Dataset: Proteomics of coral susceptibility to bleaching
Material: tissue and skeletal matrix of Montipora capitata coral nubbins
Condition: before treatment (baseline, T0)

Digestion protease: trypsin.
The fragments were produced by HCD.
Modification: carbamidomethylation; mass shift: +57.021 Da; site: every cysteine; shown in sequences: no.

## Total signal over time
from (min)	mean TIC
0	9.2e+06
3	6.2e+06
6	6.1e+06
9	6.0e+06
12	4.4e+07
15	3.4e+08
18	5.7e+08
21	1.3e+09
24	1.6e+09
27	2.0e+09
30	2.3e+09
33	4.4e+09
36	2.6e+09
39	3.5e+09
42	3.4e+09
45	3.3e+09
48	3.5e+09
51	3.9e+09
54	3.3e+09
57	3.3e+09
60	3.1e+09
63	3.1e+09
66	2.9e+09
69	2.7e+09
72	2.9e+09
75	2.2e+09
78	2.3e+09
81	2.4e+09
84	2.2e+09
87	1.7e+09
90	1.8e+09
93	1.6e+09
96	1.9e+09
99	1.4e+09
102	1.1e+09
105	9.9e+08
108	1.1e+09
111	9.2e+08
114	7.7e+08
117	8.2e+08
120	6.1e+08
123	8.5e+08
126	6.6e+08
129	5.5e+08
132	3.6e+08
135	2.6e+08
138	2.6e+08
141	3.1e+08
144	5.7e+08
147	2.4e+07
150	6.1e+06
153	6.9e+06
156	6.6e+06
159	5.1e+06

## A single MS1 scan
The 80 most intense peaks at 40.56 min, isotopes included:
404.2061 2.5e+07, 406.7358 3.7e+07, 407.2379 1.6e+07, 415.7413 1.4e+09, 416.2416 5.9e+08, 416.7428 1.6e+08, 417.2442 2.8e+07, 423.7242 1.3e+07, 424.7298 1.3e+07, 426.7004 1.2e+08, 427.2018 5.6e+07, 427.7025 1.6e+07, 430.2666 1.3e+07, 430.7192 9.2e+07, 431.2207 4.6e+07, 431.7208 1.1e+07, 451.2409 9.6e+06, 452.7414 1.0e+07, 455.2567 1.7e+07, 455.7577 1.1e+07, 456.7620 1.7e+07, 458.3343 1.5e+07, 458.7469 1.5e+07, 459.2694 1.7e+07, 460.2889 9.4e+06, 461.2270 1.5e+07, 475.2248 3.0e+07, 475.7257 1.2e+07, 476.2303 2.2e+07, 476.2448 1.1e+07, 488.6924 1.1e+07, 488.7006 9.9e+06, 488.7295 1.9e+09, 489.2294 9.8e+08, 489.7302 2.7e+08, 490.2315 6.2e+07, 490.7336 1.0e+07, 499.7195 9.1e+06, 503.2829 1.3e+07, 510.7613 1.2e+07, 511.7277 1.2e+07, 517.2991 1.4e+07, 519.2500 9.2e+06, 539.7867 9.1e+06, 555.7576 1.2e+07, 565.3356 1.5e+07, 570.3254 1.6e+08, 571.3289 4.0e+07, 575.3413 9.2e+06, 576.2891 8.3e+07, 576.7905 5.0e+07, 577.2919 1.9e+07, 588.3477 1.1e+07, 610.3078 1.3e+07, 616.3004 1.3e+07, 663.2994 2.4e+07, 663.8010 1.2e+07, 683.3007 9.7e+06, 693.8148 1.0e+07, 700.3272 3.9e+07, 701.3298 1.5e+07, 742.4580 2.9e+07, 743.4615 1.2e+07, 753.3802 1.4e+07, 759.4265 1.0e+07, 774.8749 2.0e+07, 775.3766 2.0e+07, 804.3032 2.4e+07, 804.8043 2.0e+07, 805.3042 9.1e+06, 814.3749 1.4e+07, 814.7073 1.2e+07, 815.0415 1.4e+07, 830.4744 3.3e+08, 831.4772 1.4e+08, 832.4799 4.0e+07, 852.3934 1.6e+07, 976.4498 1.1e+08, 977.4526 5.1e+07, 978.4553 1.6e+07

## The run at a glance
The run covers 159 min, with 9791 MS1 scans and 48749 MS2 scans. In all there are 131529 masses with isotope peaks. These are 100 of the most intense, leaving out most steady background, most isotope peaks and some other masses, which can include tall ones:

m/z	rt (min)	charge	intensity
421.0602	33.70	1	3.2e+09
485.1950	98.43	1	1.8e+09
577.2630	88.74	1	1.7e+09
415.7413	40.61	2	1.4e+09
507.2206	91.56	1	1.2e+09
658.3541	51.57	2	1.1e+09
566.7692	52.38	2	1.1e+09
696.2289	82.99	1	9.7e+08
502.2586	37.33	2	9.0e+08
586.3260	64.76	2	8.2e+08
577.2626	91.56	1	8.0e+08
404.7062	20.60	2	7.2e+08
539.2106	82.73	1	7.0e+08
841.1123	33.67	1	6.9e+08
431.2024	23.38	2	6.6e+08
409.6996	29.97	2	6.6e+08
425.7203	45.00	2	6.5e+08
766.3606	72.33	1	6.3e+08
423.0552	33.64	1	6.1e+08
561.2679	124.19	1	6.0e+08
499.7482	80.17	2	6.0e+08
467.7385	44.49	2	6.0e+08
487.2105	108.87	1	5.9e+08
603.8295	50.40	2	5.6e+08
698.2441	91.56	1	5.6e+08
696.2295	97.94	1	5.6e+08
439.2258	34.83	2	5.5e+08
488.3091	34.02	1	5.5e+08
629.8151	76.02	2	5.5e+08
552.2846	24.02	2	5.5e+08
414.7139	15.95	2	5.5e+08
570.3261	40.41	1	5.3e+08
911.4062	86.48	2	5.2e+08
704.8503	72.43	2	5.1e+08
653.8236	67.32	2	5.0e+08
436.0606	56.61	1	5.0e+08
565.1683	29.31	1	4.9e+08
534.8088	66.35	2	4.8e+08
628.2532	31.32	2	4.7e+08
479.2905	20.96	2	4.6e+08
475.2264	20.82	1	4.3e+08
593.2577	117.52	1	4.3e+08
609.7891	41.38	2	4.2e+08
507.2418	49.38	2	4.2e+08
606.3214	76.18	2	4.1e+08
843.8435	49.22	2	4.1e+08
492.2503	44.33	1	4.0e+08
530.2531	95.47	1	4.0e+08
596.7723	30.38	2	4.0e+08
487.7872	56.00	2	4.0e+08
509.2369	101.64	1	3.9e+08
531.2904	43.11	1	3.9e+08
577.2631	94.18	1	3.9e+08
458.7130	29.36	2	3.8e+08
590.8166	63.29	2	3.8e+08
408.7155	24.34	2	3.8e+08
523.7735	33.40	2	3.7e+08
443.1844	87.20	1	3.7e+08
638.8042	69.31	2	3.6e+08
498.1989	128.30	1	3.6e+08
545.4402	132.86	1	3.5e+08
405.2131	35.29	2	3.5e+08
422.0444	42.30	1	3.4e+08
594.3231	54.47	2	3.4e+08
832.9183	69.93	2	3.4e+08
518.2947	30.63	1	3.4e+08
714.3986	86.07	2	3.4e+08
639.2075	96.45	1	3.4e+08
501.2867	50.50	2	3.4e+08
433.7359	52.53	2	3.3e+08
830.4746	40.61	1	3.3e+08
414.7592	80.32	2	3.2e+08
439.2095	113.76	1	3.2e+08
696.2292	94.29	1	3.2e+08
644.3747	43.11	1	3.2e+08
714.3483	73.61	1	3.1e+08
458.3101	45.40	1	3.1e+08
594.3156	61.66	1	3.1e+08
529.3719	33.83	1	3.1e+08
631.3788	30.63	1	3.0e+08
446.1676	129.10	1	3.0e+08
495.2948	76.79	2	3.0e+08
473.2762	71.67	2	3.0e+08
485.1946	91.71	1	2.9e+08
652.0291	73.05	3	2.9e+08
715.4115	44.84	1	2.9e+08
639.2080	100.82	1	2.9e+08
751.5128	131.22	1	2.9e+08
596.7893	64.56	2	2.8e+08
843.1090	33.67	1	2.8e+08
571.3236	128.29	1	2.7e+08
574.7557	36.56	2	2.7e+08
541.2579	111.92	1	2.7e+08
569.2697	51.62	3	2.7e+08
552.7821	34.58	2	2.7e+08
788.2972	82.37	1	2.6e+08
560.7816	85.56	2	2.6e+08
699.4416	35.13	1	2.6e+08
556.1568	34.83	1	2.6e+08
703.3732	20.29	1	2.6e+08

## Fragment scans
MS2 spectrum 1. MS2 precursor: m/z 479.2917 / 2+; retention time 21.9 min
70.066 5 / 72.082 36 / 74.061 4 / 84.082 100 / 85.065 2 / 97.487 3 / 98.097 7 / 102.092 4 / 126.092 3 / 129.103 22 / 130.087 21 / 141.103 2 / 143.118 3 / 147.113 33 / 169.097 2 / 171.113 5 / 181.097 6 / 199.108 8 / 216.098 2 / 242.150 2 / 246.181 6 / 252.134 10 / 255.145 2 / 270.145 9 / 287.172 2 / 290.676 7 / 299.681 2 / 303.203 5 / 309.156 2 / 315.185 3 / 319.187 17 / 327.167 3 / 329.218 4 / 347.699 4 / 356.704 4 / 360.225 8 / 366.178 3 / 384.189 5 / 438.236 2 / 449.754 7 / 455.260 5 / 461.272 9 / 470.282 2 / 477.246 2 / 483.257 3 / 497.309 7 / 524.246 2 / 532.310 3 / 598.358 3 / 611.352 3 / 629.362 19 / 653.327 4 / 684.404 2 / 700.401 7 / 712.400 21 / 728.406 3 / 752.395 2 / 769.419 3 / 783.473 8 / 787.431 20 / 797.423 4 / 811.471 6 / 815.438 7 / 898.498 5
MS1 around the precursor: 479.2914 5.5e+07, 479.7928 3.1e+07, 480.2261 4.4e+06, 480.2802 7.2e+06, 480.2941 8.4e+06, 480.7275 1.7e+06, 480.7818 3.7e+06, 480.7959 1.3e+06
Annotated peaks: imm(P) 70.066 | imm(V) 72.082 | imm(T) 74.061 | imm(K-NH3) 84.082 | y1-H2O 129.103 | y1-NH3 130.087 | internal-AP-CO 141.103 | y1 147.113 | internal-AP 169.097 | internal-TGG 216.098 | y2 246.181 | internal-PAT-H2O 252.134 | internal-PAT 270.145 | b6-H2O++ 290.676 | b6++ 299.681 | y3 303.203 | y7++ 315.185 | b7-H2O++ 319.187 | internal-SAPA 327.167 | b3 329.218 | b8-H2O++ 347.699 | b8++ 356.704 | y4 360.225 | internal-PATGG 384.189 | y5 461.272 | precursor-H2O++ 470.282 | internal-PATGGV 483.257 | b5 497.309 | y6 532.310 | b6 598.358 | y7-H2O 611.352 | y7 629.362 | a8 684.404 | y8 700.401 | b8 712.400 | y9-H2O 769.419 | a9 783.473 | y9 787.431 | b9 811.471
Candidate: K[Trimethyl]SAPATGGVK - 90%

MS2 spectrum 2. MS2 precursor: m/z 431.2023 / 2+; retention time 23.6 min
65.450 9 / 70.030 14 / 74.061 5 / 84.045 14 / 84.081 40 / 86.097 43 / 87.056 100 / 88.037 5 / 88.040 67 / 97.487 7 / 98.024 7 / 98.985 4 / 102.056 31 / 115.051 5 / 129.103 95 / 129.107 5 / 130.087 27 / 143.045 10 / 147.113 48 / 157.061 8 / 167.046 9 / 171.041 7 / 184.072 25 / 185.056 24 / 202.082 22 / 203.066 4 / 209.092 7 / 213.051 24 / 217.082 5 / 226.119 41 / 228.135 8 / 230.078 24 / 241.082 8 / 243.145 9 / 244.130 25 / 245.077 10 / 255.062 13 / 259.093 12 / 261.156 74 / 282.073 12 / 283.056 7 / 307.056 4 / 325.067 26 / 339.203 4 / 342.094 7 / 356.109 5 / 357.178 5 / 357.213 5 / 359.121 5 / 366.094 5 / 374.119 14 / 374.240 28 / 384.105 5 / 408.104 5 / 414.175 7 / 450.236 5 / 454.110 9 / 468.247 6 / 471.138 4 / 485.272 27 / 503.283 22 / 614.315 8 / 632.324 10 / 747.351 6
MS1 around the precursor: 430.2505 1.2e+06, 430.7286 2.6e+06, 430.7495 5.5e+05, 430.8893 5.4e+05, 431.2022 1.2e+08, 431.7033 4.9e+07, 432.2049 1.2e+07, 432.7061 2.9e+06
Annotated peaks: imm(E-H2O) 84.045 | imm(K-NH3) 84.081 | imm(L/I) 86.097 | a1 87.056 | imm(D) 88.040 | imm(E) 102.056 | y1-H2O 129.103 | y1-NH3 130.087 | y1 147.113 | a2 202.082 | b2-NH3 213.051 | internal-DE-CO 217.082 | internal-LN 228.135 | b2 230.078 | internal-EE-H2O 241.082 | y2-H2O 243.145 | y2-NH3 244.130 | internal-DE 245.077 | internal-EE 259.093 | y2 261.156 | b3-NH3 342.094 | internal-DEE-H2O 356.109 | internal-ELN 357.178 | y3-NH3 357.213 | b3 359.121 | internal-DEE 374.119 | y3 374.240 | b4-NH3 471.138 | y4-H2O 485.272 | y4 503.283 | y5-H2O 614.315 | y5 632.324 | y6 747.351
Candidate: NDEELNK - 99%

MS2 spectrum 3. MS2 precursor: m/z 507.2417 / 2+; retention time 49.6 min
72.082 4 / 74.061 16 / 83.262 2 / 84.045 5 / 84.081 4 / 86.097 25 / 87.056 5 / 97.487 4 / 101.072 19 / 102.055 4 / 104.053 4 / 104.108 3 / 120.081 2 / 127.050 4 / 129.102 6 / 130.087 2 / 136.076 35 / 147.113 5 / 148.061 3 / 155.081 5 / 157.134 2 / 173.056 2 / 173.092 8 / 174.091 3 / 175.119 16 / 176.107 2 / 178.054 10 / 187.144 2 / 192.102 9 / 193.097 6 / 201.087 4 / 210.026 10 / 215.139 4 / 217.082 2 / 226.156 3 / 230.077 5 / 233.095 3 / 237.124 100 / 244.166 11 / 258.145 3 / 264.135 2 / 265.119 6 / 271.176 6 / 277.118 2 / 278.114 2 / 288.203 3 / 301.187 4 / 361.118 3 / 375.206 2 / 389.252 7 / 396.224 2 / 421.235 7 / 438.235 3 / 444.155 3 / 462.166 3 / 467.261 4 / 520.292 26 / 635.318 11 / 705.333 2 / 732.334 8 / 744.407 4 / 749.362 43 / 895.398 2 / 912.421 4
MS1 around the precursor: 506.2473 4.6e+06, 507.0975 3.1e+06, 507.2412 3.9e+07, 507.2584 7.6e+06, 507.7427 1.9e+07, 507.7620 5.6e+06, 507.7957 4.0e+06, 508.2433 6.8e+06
Annotated peaks: a1 74.061 | imm(L/I) 86.097 | imm(N) 87.056 | imm(M) 104.053 | imm(Y) 136.076 | y1 175.119 | internal-TI-CO 187.144 | internal-TI 215.139 | internal-ND 230.077 | internal-MT 233.095 | a2 237.124 | b2 265.119 | y2-NH3 271.176 | internal-YN 278.114 | y2 288.203 | internal-NDM 361.118 | y3 389.252 | internal-NDMT 462.166 | y4 520.292 | y5 635.318 | y6-NH3 732.334 | y6 749.362 | y7-NH3 895.398 | y7 912.421
Candidate: TYNDMTIR - 99%

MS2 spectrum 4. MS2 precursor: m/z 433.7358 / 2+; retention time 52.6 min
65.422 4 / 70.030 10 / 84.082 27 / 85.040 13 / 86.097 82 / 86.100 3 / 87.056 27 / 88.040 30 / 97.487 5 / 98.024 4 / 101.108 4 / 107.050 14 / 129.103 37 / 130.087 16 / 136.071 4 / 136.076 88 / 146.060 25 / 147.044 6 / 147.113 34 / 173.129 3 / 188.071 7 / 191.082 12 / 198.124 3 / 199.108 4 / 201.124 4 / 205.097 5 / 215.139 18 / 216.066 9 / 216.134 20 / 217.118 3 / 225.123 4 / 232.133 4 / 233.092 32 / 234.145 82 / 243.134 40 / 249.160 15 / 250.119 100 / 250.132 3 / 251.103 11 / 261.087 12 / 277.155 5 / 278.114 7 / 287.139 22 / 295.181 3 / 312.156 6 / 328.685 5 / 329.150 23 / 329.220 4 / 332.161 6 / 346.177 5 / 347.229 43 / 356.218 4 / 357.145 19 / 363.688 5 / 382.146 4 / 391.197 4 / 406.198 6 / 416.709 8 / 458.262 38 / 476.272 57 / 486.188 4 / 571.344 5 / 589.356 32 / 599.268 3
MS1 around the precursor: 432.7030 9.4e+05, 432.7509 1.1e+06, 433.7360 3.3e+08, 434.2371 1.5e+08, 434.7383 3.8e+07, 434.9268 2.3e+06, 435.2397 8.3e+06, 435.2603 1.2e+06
Annotated peaks: imm(K-NH3) 84.082 | imm(L/I) 86.097 | a1 87.056 | imm(K) 101.108 | y1-H2O 129.103 | y1-NH3 130.087 | imm(Y) 136.076 | y1 147.113 | internal-LS-CO 173.129 | internal-LS 201.124 | internal-IE-CO 215.139 | y2-H2O 216.134 | y2-NH3 217.118 | internal-IE-H2O 225.123 | y2 234.145 | internal-IE 243.134 | internal-YI-CO 249.160 | a2 250.119 | b2-NH3 261.087 | internal-YI 277.155 | b2 278.114 | y5++ 295.181 | y3-H2O 329.220 | y3 347.229 | internal-IEL 356.218 | b3 391.197 | internal-YIE 406.198 | y4-H2O 458.262 | y4 476.272 | y5-H2O 571.344 | y5 589.356
Candidate: NYIELSK - 95%

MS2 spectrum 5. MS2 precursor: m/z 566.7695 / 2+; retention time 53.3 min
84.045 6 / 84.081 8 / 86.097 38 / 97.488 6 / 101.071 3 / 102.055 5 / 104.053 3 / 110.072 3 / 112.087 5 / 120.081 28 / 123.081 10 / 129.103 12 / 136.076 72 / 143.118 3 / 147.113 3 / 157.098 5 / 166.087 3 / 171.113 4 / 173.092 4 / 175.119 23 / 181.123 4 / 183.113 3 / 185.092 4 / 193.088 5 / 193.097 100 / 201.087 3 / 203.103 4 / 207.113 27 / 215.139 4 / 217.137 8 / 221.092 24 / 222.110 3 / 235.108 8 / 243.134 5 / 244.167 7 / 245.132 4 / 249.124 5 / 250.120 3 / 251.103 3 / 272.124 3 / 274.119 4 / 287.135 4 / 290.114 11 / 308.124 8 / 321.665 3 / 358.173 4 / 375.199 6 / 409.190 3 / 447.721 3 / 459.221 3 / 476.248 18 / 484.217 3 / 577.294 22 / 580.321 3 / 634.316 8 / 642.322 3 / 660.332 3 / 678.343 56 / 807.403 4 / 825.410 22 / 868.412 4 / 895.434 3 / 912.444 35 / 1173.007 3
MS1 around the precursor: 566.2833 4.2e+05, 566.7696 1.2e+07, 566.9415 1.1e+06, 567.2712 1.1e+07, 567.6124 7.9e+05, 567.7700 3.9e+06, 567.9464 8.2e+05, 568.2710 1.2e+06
Annotated peaks: imm(E-H2O) 84.045 | imm(E) 102.055 | imm(R-NH3) 112.087 | imm(F) 120.081 | imm(Y) 136.076 | internal-TA 173.092 | y1 175.119 | internal-TT-H2O 185.092 | a2 193.097 | internal-AE 201.087 | internal-TT 203.103 | internal-SF-CO 207.113 | b2 221.092 | internal-SF 235.108 | internal-FT 249.124 | internal-YS 251.103 | y2-NH3 287.135 | b3-H2O 290.114 | b3 308.124 | y3-NH3 358.173 | y3 375.199 | y8-H2O++ 447.721 | y4-NH3 459.221 | y4 476.248 | y5 577.294 | y6-H2O 660.332 | y6 678.343 | y7-H2O 807.403 | y7 825.410 | y8 912.444
Candidate: GYSFTTTAER - 99%

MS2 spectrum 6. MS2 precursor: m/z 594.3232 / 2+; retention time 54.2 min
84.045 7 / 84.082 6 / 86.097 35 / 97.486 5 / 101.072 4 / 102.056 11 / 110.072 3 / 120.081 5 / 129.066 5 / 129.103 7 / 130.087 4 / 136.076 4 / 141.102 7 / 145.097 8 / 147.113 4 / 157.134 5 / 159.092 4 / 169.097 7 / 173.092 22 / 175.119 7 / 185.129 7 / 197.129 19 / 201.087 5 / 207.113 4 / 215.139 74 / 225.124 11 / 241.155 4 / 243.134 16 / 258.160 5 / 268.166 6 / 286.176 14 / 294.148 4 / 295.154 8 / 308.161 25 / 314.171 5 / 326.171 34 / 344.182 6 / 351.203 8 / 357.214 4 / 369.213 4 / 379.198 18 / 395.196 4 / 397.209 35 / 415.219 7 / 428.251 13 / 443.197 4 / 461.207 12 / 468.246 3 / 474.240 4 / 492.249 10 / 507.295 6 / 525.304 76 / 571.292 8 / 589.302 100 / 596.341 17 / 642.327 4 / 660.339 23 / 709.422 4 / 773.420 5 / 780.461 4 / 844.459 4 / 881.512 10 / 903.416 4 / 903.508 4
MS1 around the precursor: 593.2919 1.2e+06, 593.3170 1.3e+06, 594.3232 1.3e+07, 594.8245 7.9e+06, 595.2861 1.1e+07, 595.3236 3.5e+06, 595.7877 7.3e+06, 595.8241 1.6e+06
Annotated peaks: imm(E-H2O) 84.045 | imm(K-NH3) 84.082 | imm(L/I) 86.097 | a1 102.056 | y1-H2O 129.103 | y1-NH3 130.087 | internal-AP-CO 141.102 | internal-TA-CO 145.097 | y1 147.113 | internal-AL-CO 157.134 | internal-AP 169.097 | internal-TA 173.092 | internal-AL 185.129 | a2 215.139 | b2-H2O 225.124 | b2 243.134 | internal-ITA-H2O 268.166 | internal-ITA 286.176 | y2 294.148 | y5++ 295.154 | b3-H2O 326.171 | b3 344.182 | internal-TALA 357.214 | y3 395.196 | b4-H2O 397.209 | b4 415.219 | y4-CH4SO 428.251 | internal-PPTM[Oxidation] 443.197 | y4-H2O 474.240 | y4 492.249 | y5-CH4SO 525.304 | y5-H2O 571.292 | y5 589.302 | y6-CH4SO 596.341 | y6-H2O 642.327 | y6 660.339 | y7-CH4SO 709.422 | y7 773.420 | y8-CH4SO 780.461 | y8 844.459 | y9-CH4SO 881.512
Candidate: EITALAPPTM[Oxidation]K - 99%

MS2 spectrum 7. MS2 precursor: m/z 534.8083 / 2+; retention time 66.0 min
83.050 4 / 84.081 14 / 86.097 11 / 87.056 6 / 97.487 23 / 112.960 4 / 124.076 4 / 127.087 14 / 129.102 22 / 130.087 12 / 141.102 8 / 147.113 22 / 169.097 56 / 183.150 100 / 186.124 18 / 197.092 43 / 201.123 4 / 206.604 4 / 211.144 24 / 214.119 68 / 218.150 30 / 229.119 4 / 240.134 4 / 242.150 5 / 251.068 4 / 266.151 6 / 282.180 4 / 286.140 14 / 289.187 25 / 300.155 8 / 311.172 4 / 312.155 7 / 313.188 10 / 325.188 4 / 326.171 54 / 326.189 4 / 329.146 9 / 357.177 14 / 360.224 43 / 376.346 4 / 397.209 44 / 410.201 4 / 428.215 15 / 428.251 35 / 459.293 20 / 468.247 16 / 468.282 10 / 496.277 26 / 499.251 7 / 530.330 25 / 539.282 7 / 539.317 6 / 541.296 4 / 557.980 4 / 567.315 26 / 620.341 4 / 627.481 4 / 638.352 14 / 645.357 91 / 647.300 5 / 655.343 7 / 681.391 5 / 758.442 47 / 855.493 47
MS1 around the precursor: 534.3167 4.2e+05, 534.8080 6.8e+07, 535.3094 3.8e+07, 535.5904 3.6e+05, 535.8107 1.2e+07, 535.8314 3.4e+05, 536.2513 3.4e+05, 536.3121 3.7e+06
Annotated peaks: imm(K-NH3) 84.081 | imm(L/I) 86.097 | imm(N) 87.056 | y1-H2O 129.102 | y1-NH3 130.087 | y1 147.113 | internal-PL-CO 183.150 | a2 186.124 | b2-NH3 197.092 | y2-NH3 201.123 | internal-PL 211.144 | b2 214.119 | y2 218.150 | internal-LD 229.119 | internal-AVA 242.150 | internal-DAV 286.140 | y3 289.187 | internal-LDA 300.155 | b3 311.172 | internal-AVAA 313.188 | internal-NPL 325.188 | internal-PLD 326.171 | internal-DAVA 357.177 | y4 360.224 | internal-PLDA 397.209 | y9++ 428.251 | y5 459.293 | internal-PLDAV 496.277 | y6 530.330 | b5 539.282 | internal-PLDAVA 567.315 | y7 645.357 | y8 758.442 | y9 855.493
Candidate: VNPLDAVAAAK - 99%

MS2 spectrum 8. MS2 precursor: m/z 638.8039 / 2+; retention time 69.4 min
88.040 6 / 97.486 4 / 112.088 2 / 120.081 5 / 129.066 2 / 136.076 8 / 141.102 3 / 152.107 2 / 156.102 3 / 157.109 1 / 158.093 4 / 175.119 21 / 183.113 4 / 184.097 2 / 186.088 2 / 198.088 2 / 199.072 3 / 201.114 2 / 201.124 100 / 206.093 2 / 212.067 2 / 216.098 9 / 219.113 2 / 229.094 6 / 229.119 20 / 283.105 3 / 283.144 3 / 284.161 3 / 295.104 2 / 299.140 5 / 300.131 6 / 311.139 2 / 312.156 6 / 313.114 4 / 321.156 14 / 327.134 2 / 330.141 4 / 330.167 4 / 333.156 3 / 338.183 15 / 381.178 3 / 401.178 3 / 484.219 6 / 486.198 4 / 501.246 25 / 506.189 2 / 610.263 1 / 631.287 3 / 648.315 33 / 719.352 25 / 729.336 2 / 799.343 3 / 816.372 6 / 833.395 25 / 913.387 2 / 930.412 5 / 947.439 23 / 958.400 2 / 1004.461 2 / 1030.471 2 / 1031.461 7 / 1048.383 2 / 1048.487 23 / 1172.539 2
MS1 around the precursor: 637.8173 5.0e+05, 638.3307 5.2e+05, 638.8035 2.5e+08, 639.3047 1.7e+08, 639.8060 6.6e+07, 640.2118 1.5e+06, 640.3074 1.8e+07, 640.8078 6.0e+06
Annotated peaks: a1 88.040 | imm(R-NH3) 112.088 | imm(F) 120.081 | imm(Y) 136.076 | y1-H2O 157.109 | y1-NH3 158.093 | y1 175.119 | internal-NA 186.088 | internal-TN-H2O 198.088 | a2 201.124 | internal-TN 216.098 | internal-AF 219.113 | internal-NN 229.094 | b2 229.119 | internal-FY-CO 283.144 | internal-YY-CO 299.140 | internal-NNA 300.131 | internal-FY 311.139 | b3-H2O 312.156 | y2-NH3 321.156 | internal-YY 327.134 | internal-TNN 330.141 | b3 330.167 | internal-NAF 333.156 | y2 338.183 | internal-TNNA 401.178 | y3-NH3 484.219 | y3 501.246 | y4-NH3 631.287 | y4 648.315 | y5 719.352 | y6-NH3 816.372 | y6 833.395 | y7-NH3 930.412 | y7 947.439 | y8-H2O 1030.471 | y8-NH3 1031.461 | y8 1048.487
Candidate: DLTNNAFYYR - 99%

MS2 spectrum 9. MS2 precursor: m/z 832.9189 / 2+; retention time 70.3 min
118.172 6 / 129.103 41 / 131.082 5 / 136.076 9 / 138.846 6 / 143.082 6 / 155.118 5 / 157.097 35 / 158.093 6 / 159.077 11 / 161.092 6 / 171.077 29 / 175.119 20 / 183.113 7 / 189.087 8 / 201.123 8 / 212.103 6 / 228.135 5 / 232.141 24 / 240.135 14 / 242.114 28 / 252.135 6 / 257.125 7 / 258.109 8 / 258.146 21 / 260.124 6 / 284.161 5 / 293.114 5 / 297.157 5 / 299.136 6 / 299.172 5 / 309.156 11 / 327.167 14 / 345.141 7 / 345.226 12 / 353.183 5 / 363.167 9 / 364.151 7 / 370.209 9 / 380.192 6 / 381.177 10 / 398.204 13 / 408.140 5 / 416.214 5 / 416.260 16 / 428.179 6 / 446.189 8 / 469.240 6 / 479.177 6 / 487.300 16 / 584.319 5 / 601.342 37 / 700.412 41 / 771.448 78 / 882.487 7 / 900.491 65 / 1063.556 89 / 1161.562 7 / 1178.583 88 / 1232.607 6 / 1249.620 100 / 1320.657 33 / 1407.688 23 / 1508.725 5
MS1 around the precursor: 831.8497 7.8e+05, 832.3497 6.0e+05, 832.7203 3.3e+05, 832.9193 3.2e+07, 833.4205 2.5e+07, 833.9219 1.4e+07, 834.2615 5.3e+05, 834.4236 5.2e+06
Annotated peaks: a2 129.103 | internal-SA-CO 131.082 | imm(Y) 136.076 | internal-AA 143.082 | b2 157.097 | y1-NH3 158.093 | internal-SA 159.077 | internal-TS-CO 161.092 | internal-TS-H2O 171.077 | y1 175.119 | internal-VT-H2O 183.113 | internal-TS 189.087 | internal-VT 201.123 | y2 232.141 | b3-H2O 240.135 | internal-TSA-H2O 242.114 | internal-NAA 257.125 | internal-AAD 258.109 | b3 258.146 | internal-TSA 260.124 | internal-YE 293.114 | b4-H2O 327.167 | internal-SAAD 345.141 | y3 345.226 | internal-YEA 364.151 | internal-NAAL 370.209 | b5-H2O 398.204 | internal-DYE 408.140 | b5 416.214 | y4 416.260 | b6-H2O 469.240 | internal-ADYE 479.177 | y5 487.300 | y6-NH3 584.319 | y6 601.342 | y7 700.412 | y8 771.448 | y9-H2O 882.487 | y9 900.491 | y10 1063.556 | y11-NH3 1161.562 | y11 1178.583 | y12 1249.620 | y13 1320.657 | y14 1407.688 | y15 1508.725
Candidate: GVTSAADYEAVNAALGR - 50% or GVTSAADYEAVNAAIGR - 50%

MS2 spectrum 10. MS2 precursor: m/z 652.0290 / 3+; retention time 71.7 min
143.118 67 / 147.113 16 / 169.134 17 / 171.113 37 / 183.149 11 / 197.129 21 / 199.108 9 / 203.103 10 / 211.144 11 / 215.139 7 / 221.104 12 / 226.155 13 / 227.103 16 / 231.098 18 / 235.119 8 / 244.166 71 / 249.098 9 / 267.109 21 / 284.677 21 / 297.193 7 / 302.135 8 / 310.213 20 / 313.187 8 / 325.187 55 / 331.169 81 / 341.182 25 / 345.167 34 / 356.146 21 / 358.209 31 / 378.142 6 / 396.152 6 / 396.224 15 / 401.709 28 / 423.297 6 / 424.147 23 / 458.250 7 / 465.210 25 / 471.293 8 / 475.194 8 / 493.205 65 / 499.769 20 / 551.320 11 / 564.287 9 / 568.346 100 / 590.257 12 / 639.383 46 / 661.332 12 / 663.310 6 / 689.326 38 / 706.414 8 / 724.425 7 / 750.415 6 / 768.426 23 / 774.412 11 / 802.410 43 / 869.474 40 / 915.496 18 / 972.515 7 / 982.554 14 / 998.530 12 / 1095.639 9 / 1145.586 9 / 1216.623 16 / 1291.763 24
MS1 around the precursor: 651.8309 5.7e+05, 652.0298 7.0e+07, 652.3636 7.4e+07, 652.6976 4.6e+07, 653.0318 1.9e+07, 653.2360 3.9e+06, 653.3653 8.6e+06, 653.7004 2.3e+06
Annotated peaks: a2 143.118 | y1 147.113 | internal-PV-CO 169.134 | b2 171.113 | internal-PL-CO 183.149 | internal-PV 197.129 | internal-PE-CO 199.108 | internal-TE-CO 203.103 | internal-PL 211.144 | internal-LT 215.139 | y2-H2O 226.155 | internal-PE 227.103 | internal-TE 231.098 | internal-HP 235.119 | y2 244.166 | internal-EH-H2O 249.098 | internal-EH 267.109 | y5++ 284.677 | internal-TEA 302.135 | internal-PVL 310.213 | internal-PLN 325.187 | y3-NH3 341.182 | internal-PEE 356.146 | y3 358.209 | internal-EEH-H2O 378.142 | internal-EEH 396.152 | internal-APLN 396.224 | internal-PVLL 423.297 | y4 471.293 | internal-PEEH 493.205 | y5-NH3 551.320 | y5 568.346 | internal-PEEHP 590.257 | y6 639.383 | b6 663.310 | internal-PEEHPV 689.326 | y7-H2O 750.415 | y7 768.426 | y8 869.474 | b9 972.515 | y9 982.554 | y10 1095.639 | y12 1291.763
Candidate: VAPEEHPVLLTEAPLNPK - 99%

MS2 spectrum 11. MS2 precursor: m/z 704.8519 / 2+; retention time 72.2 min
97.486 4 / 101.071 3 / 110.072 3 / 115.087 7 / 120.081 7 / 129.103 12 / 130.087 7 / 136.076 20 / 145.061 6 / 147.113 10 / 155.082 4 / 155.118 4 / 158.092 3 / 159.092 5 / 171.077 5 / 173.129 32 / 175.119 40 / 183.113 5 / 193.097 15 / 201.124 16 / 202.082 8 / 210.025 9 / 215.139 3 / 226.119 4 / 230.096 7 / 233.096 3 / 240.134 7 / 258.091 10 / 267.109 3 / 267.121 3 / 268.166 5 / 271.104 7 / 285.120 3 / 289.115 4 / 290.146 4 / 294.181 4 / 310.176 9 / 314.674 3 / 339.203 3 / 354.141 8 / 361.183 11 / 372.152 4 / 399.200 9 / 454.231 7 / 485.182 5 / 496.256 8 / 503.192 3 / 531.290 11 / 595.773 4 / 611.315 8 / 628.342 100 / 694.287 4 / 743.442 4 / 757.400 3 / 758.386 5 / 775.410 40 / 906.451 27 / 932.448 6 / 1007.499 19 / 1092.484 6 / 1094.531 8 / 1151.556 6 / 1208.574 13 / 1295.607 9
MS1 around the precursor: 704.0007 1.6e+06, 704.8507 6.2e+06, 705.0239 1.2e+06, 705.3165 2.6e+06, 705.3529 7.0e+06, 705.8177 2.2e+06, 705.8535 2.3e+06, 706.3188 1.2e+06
Annotated peaks: imm(F) 120.081 | internal-SG 145.061 | internal-PG 155.082 | y1-NH3 158.092 | a2 173.129 | y1 175.119 | b2-H2O 183.113 | b2 201.124 | internal-SGG 202.082 | internal-TM 233.096 | b3-H2O 240.134 | internal-PGI 268.166 | internal-SGGS 289.115 | y2 290.146 | internal-PGIA 339.203 | y3 361.183 | internal-PGIAD 454.231 | y5 531.290 | y6-NH3 611.315 | y6 628.342 | y7-H2O 757.400 | y7-NH3 758.386 | y7 775.410 | y8 906.451 | y9 1007.499 | y10 1094.531 | y11 1151.556 | y12 1208.574 | y13 1295.607
Candidate: LSGGSTMFPGIADR - 99%

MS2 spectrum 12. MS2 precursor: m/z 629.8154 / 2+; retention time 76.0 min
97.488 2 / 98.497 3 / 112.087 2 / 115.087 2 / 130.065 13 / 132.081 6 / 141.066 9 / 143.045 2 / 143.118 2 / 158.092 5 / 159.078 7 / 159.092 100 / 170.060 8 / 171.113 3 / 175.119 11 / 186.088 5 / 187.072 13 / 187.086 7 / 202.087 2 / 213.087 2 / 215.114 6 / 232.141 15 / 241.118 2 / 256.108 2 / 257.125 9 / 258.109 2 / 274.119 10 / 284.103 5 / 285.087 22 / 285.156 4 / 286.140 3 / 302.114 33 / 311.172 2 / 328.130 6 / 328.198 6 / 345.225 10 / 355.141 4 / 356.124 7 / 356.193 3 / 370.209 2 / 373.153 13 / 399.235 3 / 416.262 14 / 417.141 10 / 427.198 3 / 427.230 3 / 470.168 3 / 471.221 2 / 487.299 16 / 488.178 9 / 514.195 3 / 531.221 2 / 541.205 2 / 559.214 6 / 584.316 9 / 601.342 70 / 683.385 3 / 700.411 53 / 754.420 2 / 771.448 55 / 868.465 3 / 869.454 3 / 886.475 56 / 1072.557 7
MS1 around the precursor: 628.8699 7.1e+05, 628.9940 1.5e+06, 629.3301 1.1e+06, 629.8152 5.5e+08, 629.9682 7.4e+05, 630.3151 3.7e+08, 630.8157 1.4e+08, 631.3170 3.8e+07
Annotated peaks: imm(R-NH3) 112.087 | internal-AV-CO 143.118 | y1-NH3 158.092 | a2 159.078 | imm(W) 159.092 | internal-AV 171.113 | y1 175.119 | internal-NA 186.088 | b2 187.072 | y2-NH3 215.114 | y2 232.141 | internal-NAA 257.125 | internal-DW-CO 274.119 | internal-AVN 285.156 | internal-DAV 286.140 | internal-DW 302.114 | y3-NH3 328.198 | y3 345.225 | b3-H2O 355.141 | internal-AVNA 356.193 | internal-NAAI 370.209 | b3 373.153 | y4-NH3 399.235 | y4 416.262 | internal-DWD 417.141 | b4-H2O 470.168 | y5 487.299 | b4 488.178 | a5 531.221 | b5-H2O 541.205 | b5 559.214 | y6-NH3 584.316 | y6 601.342 | y7-NH3 683.385 | y7 700.411 | y8-NH3 754.420 | y8 771.448 | y9-H2O 868.465 | y9-NH3 869.454 | y9 886.475 | y10 1072.557
Candidate: ADWDAVNAAIGR - 99%

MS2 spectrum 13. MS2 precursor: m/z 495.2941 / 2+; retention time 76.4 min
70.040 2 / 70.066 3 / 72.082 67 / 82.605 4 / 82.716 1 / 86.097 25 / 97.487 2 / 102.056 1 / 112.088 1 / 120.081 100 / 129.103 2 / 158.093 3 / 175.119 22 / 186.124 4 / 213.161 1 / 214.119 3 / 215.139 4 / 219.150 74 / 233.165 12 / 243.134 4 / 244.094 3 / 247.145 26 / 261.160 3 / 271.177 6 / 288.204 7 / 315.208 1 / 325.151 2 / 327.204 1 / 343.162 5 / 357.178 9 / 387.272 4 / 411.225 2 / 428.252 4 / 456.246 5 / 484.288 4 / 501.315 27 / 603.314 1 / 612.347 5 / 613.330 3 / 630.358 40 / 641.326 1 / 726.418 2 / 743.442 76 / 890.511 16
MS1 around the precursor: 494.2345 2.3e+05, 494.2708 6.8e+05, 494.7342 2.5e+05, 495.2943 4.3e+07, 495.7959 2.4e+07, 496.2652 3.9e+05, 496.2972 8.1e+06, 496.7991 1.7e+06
Annotated peaks: imm(V) 72.082 | imm(L/I) 86.097 | imm(E) 102.056 | imm(R-NH3) 112.088 | imm(F) 120.081 | y1-NH3 158.093 | y1 175.119 | internal-NV-CO 186.124 | internal-VI 213.161 | internal-NV 214.119 | internal-LE-CO 215.139 | a2 219.150 | internal-FL-CO 233.165 | internal-LE 243.134 | internal-EN 244.094 | b2 247.145 | internal-FL 261.160 | y2-NH3 271.177 | y2 288.204 | internal-ENV-H2O 325.151 | internal-NVI 327.204 | internal-ENV 343.162 | internal-LEN 357.178 | y3 387.272 | internal-LENV 456.246 | y4-NH3 484.288 | y4 501.315 | b5 603.314 | y5-H2O 612.347 | y5-NH3 613.330 | y5 630.358 | y6-NH3 726.418 | y6 743.442 | y7 890.511
Candidate: VFLENVIR - 50% or VFLENVLR - 50%

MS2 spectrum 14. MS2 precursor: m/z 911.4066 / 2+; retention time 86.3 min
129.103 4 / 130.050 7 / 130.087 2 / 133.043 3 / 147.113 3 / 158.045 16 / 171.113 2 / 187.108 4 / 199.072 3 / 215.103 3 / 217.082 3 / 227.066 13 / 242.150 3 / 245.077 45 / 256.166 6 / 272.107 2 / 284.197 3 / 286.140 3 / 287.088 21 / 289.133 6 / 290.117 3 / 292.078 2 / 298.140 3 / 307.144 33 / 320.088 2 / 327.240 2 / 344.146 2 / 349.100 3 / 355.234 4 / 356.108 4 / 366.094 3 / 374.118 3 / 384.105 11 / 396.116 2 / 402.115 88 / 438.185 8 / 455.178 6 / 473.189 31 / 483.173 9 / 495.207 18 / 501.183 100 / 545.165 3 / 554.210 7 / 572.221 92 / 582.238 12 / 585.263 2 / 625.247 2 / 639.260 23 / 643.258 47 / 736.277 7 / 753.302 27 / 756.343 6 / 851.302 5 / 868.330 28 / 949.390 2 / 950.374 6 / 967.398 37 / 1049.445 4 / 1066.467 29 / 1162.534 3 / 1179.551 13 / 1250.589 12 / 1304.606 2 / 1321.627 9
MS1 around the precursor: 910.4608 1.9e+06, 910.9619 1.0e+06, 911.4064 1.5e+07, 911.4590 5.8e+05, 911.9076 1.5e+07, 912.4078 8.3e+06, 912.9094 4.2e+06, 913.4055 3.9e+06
Annotated peaks: y1-H2O 129.103 | a1 130.050 | y1-NH3 130.087 | imm(C(cam)) 133.043 | y1 147.113 | b1 158.045 | internal-VD-CO 187.108 | internal-VD 215.103 | a2 245.077 | internal-IAA 256.166 | internal-ALV 284.197 | y2-H2O 289.133 | y2-NH3 290.117 | internal-MC 292.078 | y2 307.144 | internal-DDI 344.146 | internal-GMC 349.100 | internal-AALV 355.234 | y3 438.185 | a4 473.189 | b4-H2O 483.173 | y4 495.207 | b4 501.183 | b5-H2O 554.210 | b5 572.221 | y5 582.238 | b6-H2O 625.247 | y6 639.260 | b6 643.258 | y7-NH3 736.277 | y7 753.302 | b7 756.343 | y8-NH3 851.302 | y8 868.330 | y9-H2O 949.390 | y9-NH3 950.374 | y9 967.398 | y10-NH3 1049.445 | y10 1066.467 | y11-NH3 1162.534 | y11 1179.551 | y12 1250.589 | y13-NH3 1304.606 | y13 1321.627
Candidate: [Acetyl]-DDDIAALVVDNGSGMCK - 99%

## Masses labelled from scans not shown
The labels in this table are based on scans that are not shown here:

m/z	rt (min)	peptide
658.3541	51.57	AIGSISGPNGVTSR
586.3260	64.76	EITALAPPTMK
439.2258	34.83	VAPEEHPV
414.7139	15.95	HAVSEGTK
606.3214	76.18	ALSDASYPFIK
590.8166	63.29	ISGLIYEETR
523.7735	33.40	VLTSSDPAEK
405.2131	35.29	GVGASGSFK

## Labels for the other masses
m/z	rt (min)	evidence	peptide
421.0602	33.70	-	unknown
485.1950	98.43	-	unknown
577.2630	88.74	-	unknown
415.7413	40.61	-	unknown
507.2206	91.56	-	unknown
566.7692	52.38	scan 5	GYSFTTTAER
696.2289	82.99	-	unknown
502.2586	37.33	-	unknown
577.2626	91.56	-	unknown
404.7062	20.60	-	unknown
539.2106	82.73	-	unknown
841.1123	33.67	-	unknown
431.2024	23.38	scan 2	NDEELNK
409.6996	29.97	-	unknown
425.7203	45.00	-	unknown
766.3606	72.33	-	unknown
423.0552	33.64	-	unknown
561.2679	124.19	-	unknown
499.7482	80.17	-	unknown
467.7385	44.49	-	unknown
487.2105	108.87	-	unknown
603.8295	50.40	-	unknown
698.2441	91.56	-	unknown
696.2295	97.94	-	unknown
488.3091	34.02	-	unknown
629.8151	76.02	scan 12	ADWDAVNAAIGR
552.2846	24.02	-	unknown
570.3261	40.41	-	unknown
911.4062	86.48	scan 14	[Acetyl]-DDDIAALVVDNGSGMCK
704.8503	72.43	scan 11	LSGGSTMFPGIADR
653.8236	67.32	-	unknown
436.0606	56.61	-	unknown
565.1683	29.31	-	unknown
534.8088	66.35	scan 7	VNPLDAVAAAK
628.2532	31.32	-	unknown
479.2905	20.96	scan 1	K[Trimethyl]SAPATGGVK
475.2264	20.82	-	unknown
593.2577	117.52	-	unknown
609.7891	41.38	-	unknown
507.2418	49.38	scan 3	TYNDMTIR
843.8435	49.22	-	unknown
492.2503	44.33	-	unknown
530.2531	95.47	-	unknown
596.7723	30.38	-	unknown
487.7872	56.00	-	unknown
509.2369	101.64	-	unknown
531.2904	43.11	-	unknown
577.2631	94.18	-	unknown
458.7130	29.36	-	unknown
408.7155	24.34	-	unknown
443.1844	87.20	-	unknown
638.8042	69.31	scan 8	DLTNNAFYYR
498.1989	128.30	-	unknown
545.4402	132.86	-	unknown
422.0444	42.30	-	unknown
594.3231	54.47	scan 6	EITALAPPTM[Oxidation]K
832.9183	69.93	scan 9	GVTSAADYEAVNAALGR (I or L uncertain)
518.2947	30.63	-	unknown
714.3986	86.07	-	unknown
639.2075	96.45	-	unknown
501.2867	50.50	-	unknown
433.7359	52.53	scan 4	NYIELSK
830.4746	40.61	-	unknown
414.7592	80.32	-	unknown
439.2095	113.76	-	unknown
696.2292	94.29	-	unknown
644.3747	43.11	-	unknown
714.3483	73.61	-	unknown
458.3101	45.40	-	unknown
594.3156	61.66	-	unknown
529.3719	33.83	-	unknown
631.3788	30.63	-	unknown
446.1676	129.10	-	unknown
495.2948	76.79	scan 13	VFLENVIR (I or L uncertain)
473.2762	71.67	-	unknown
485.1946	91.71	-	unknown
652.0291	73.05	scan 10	VAPEEHPVLLTEAPLNPK
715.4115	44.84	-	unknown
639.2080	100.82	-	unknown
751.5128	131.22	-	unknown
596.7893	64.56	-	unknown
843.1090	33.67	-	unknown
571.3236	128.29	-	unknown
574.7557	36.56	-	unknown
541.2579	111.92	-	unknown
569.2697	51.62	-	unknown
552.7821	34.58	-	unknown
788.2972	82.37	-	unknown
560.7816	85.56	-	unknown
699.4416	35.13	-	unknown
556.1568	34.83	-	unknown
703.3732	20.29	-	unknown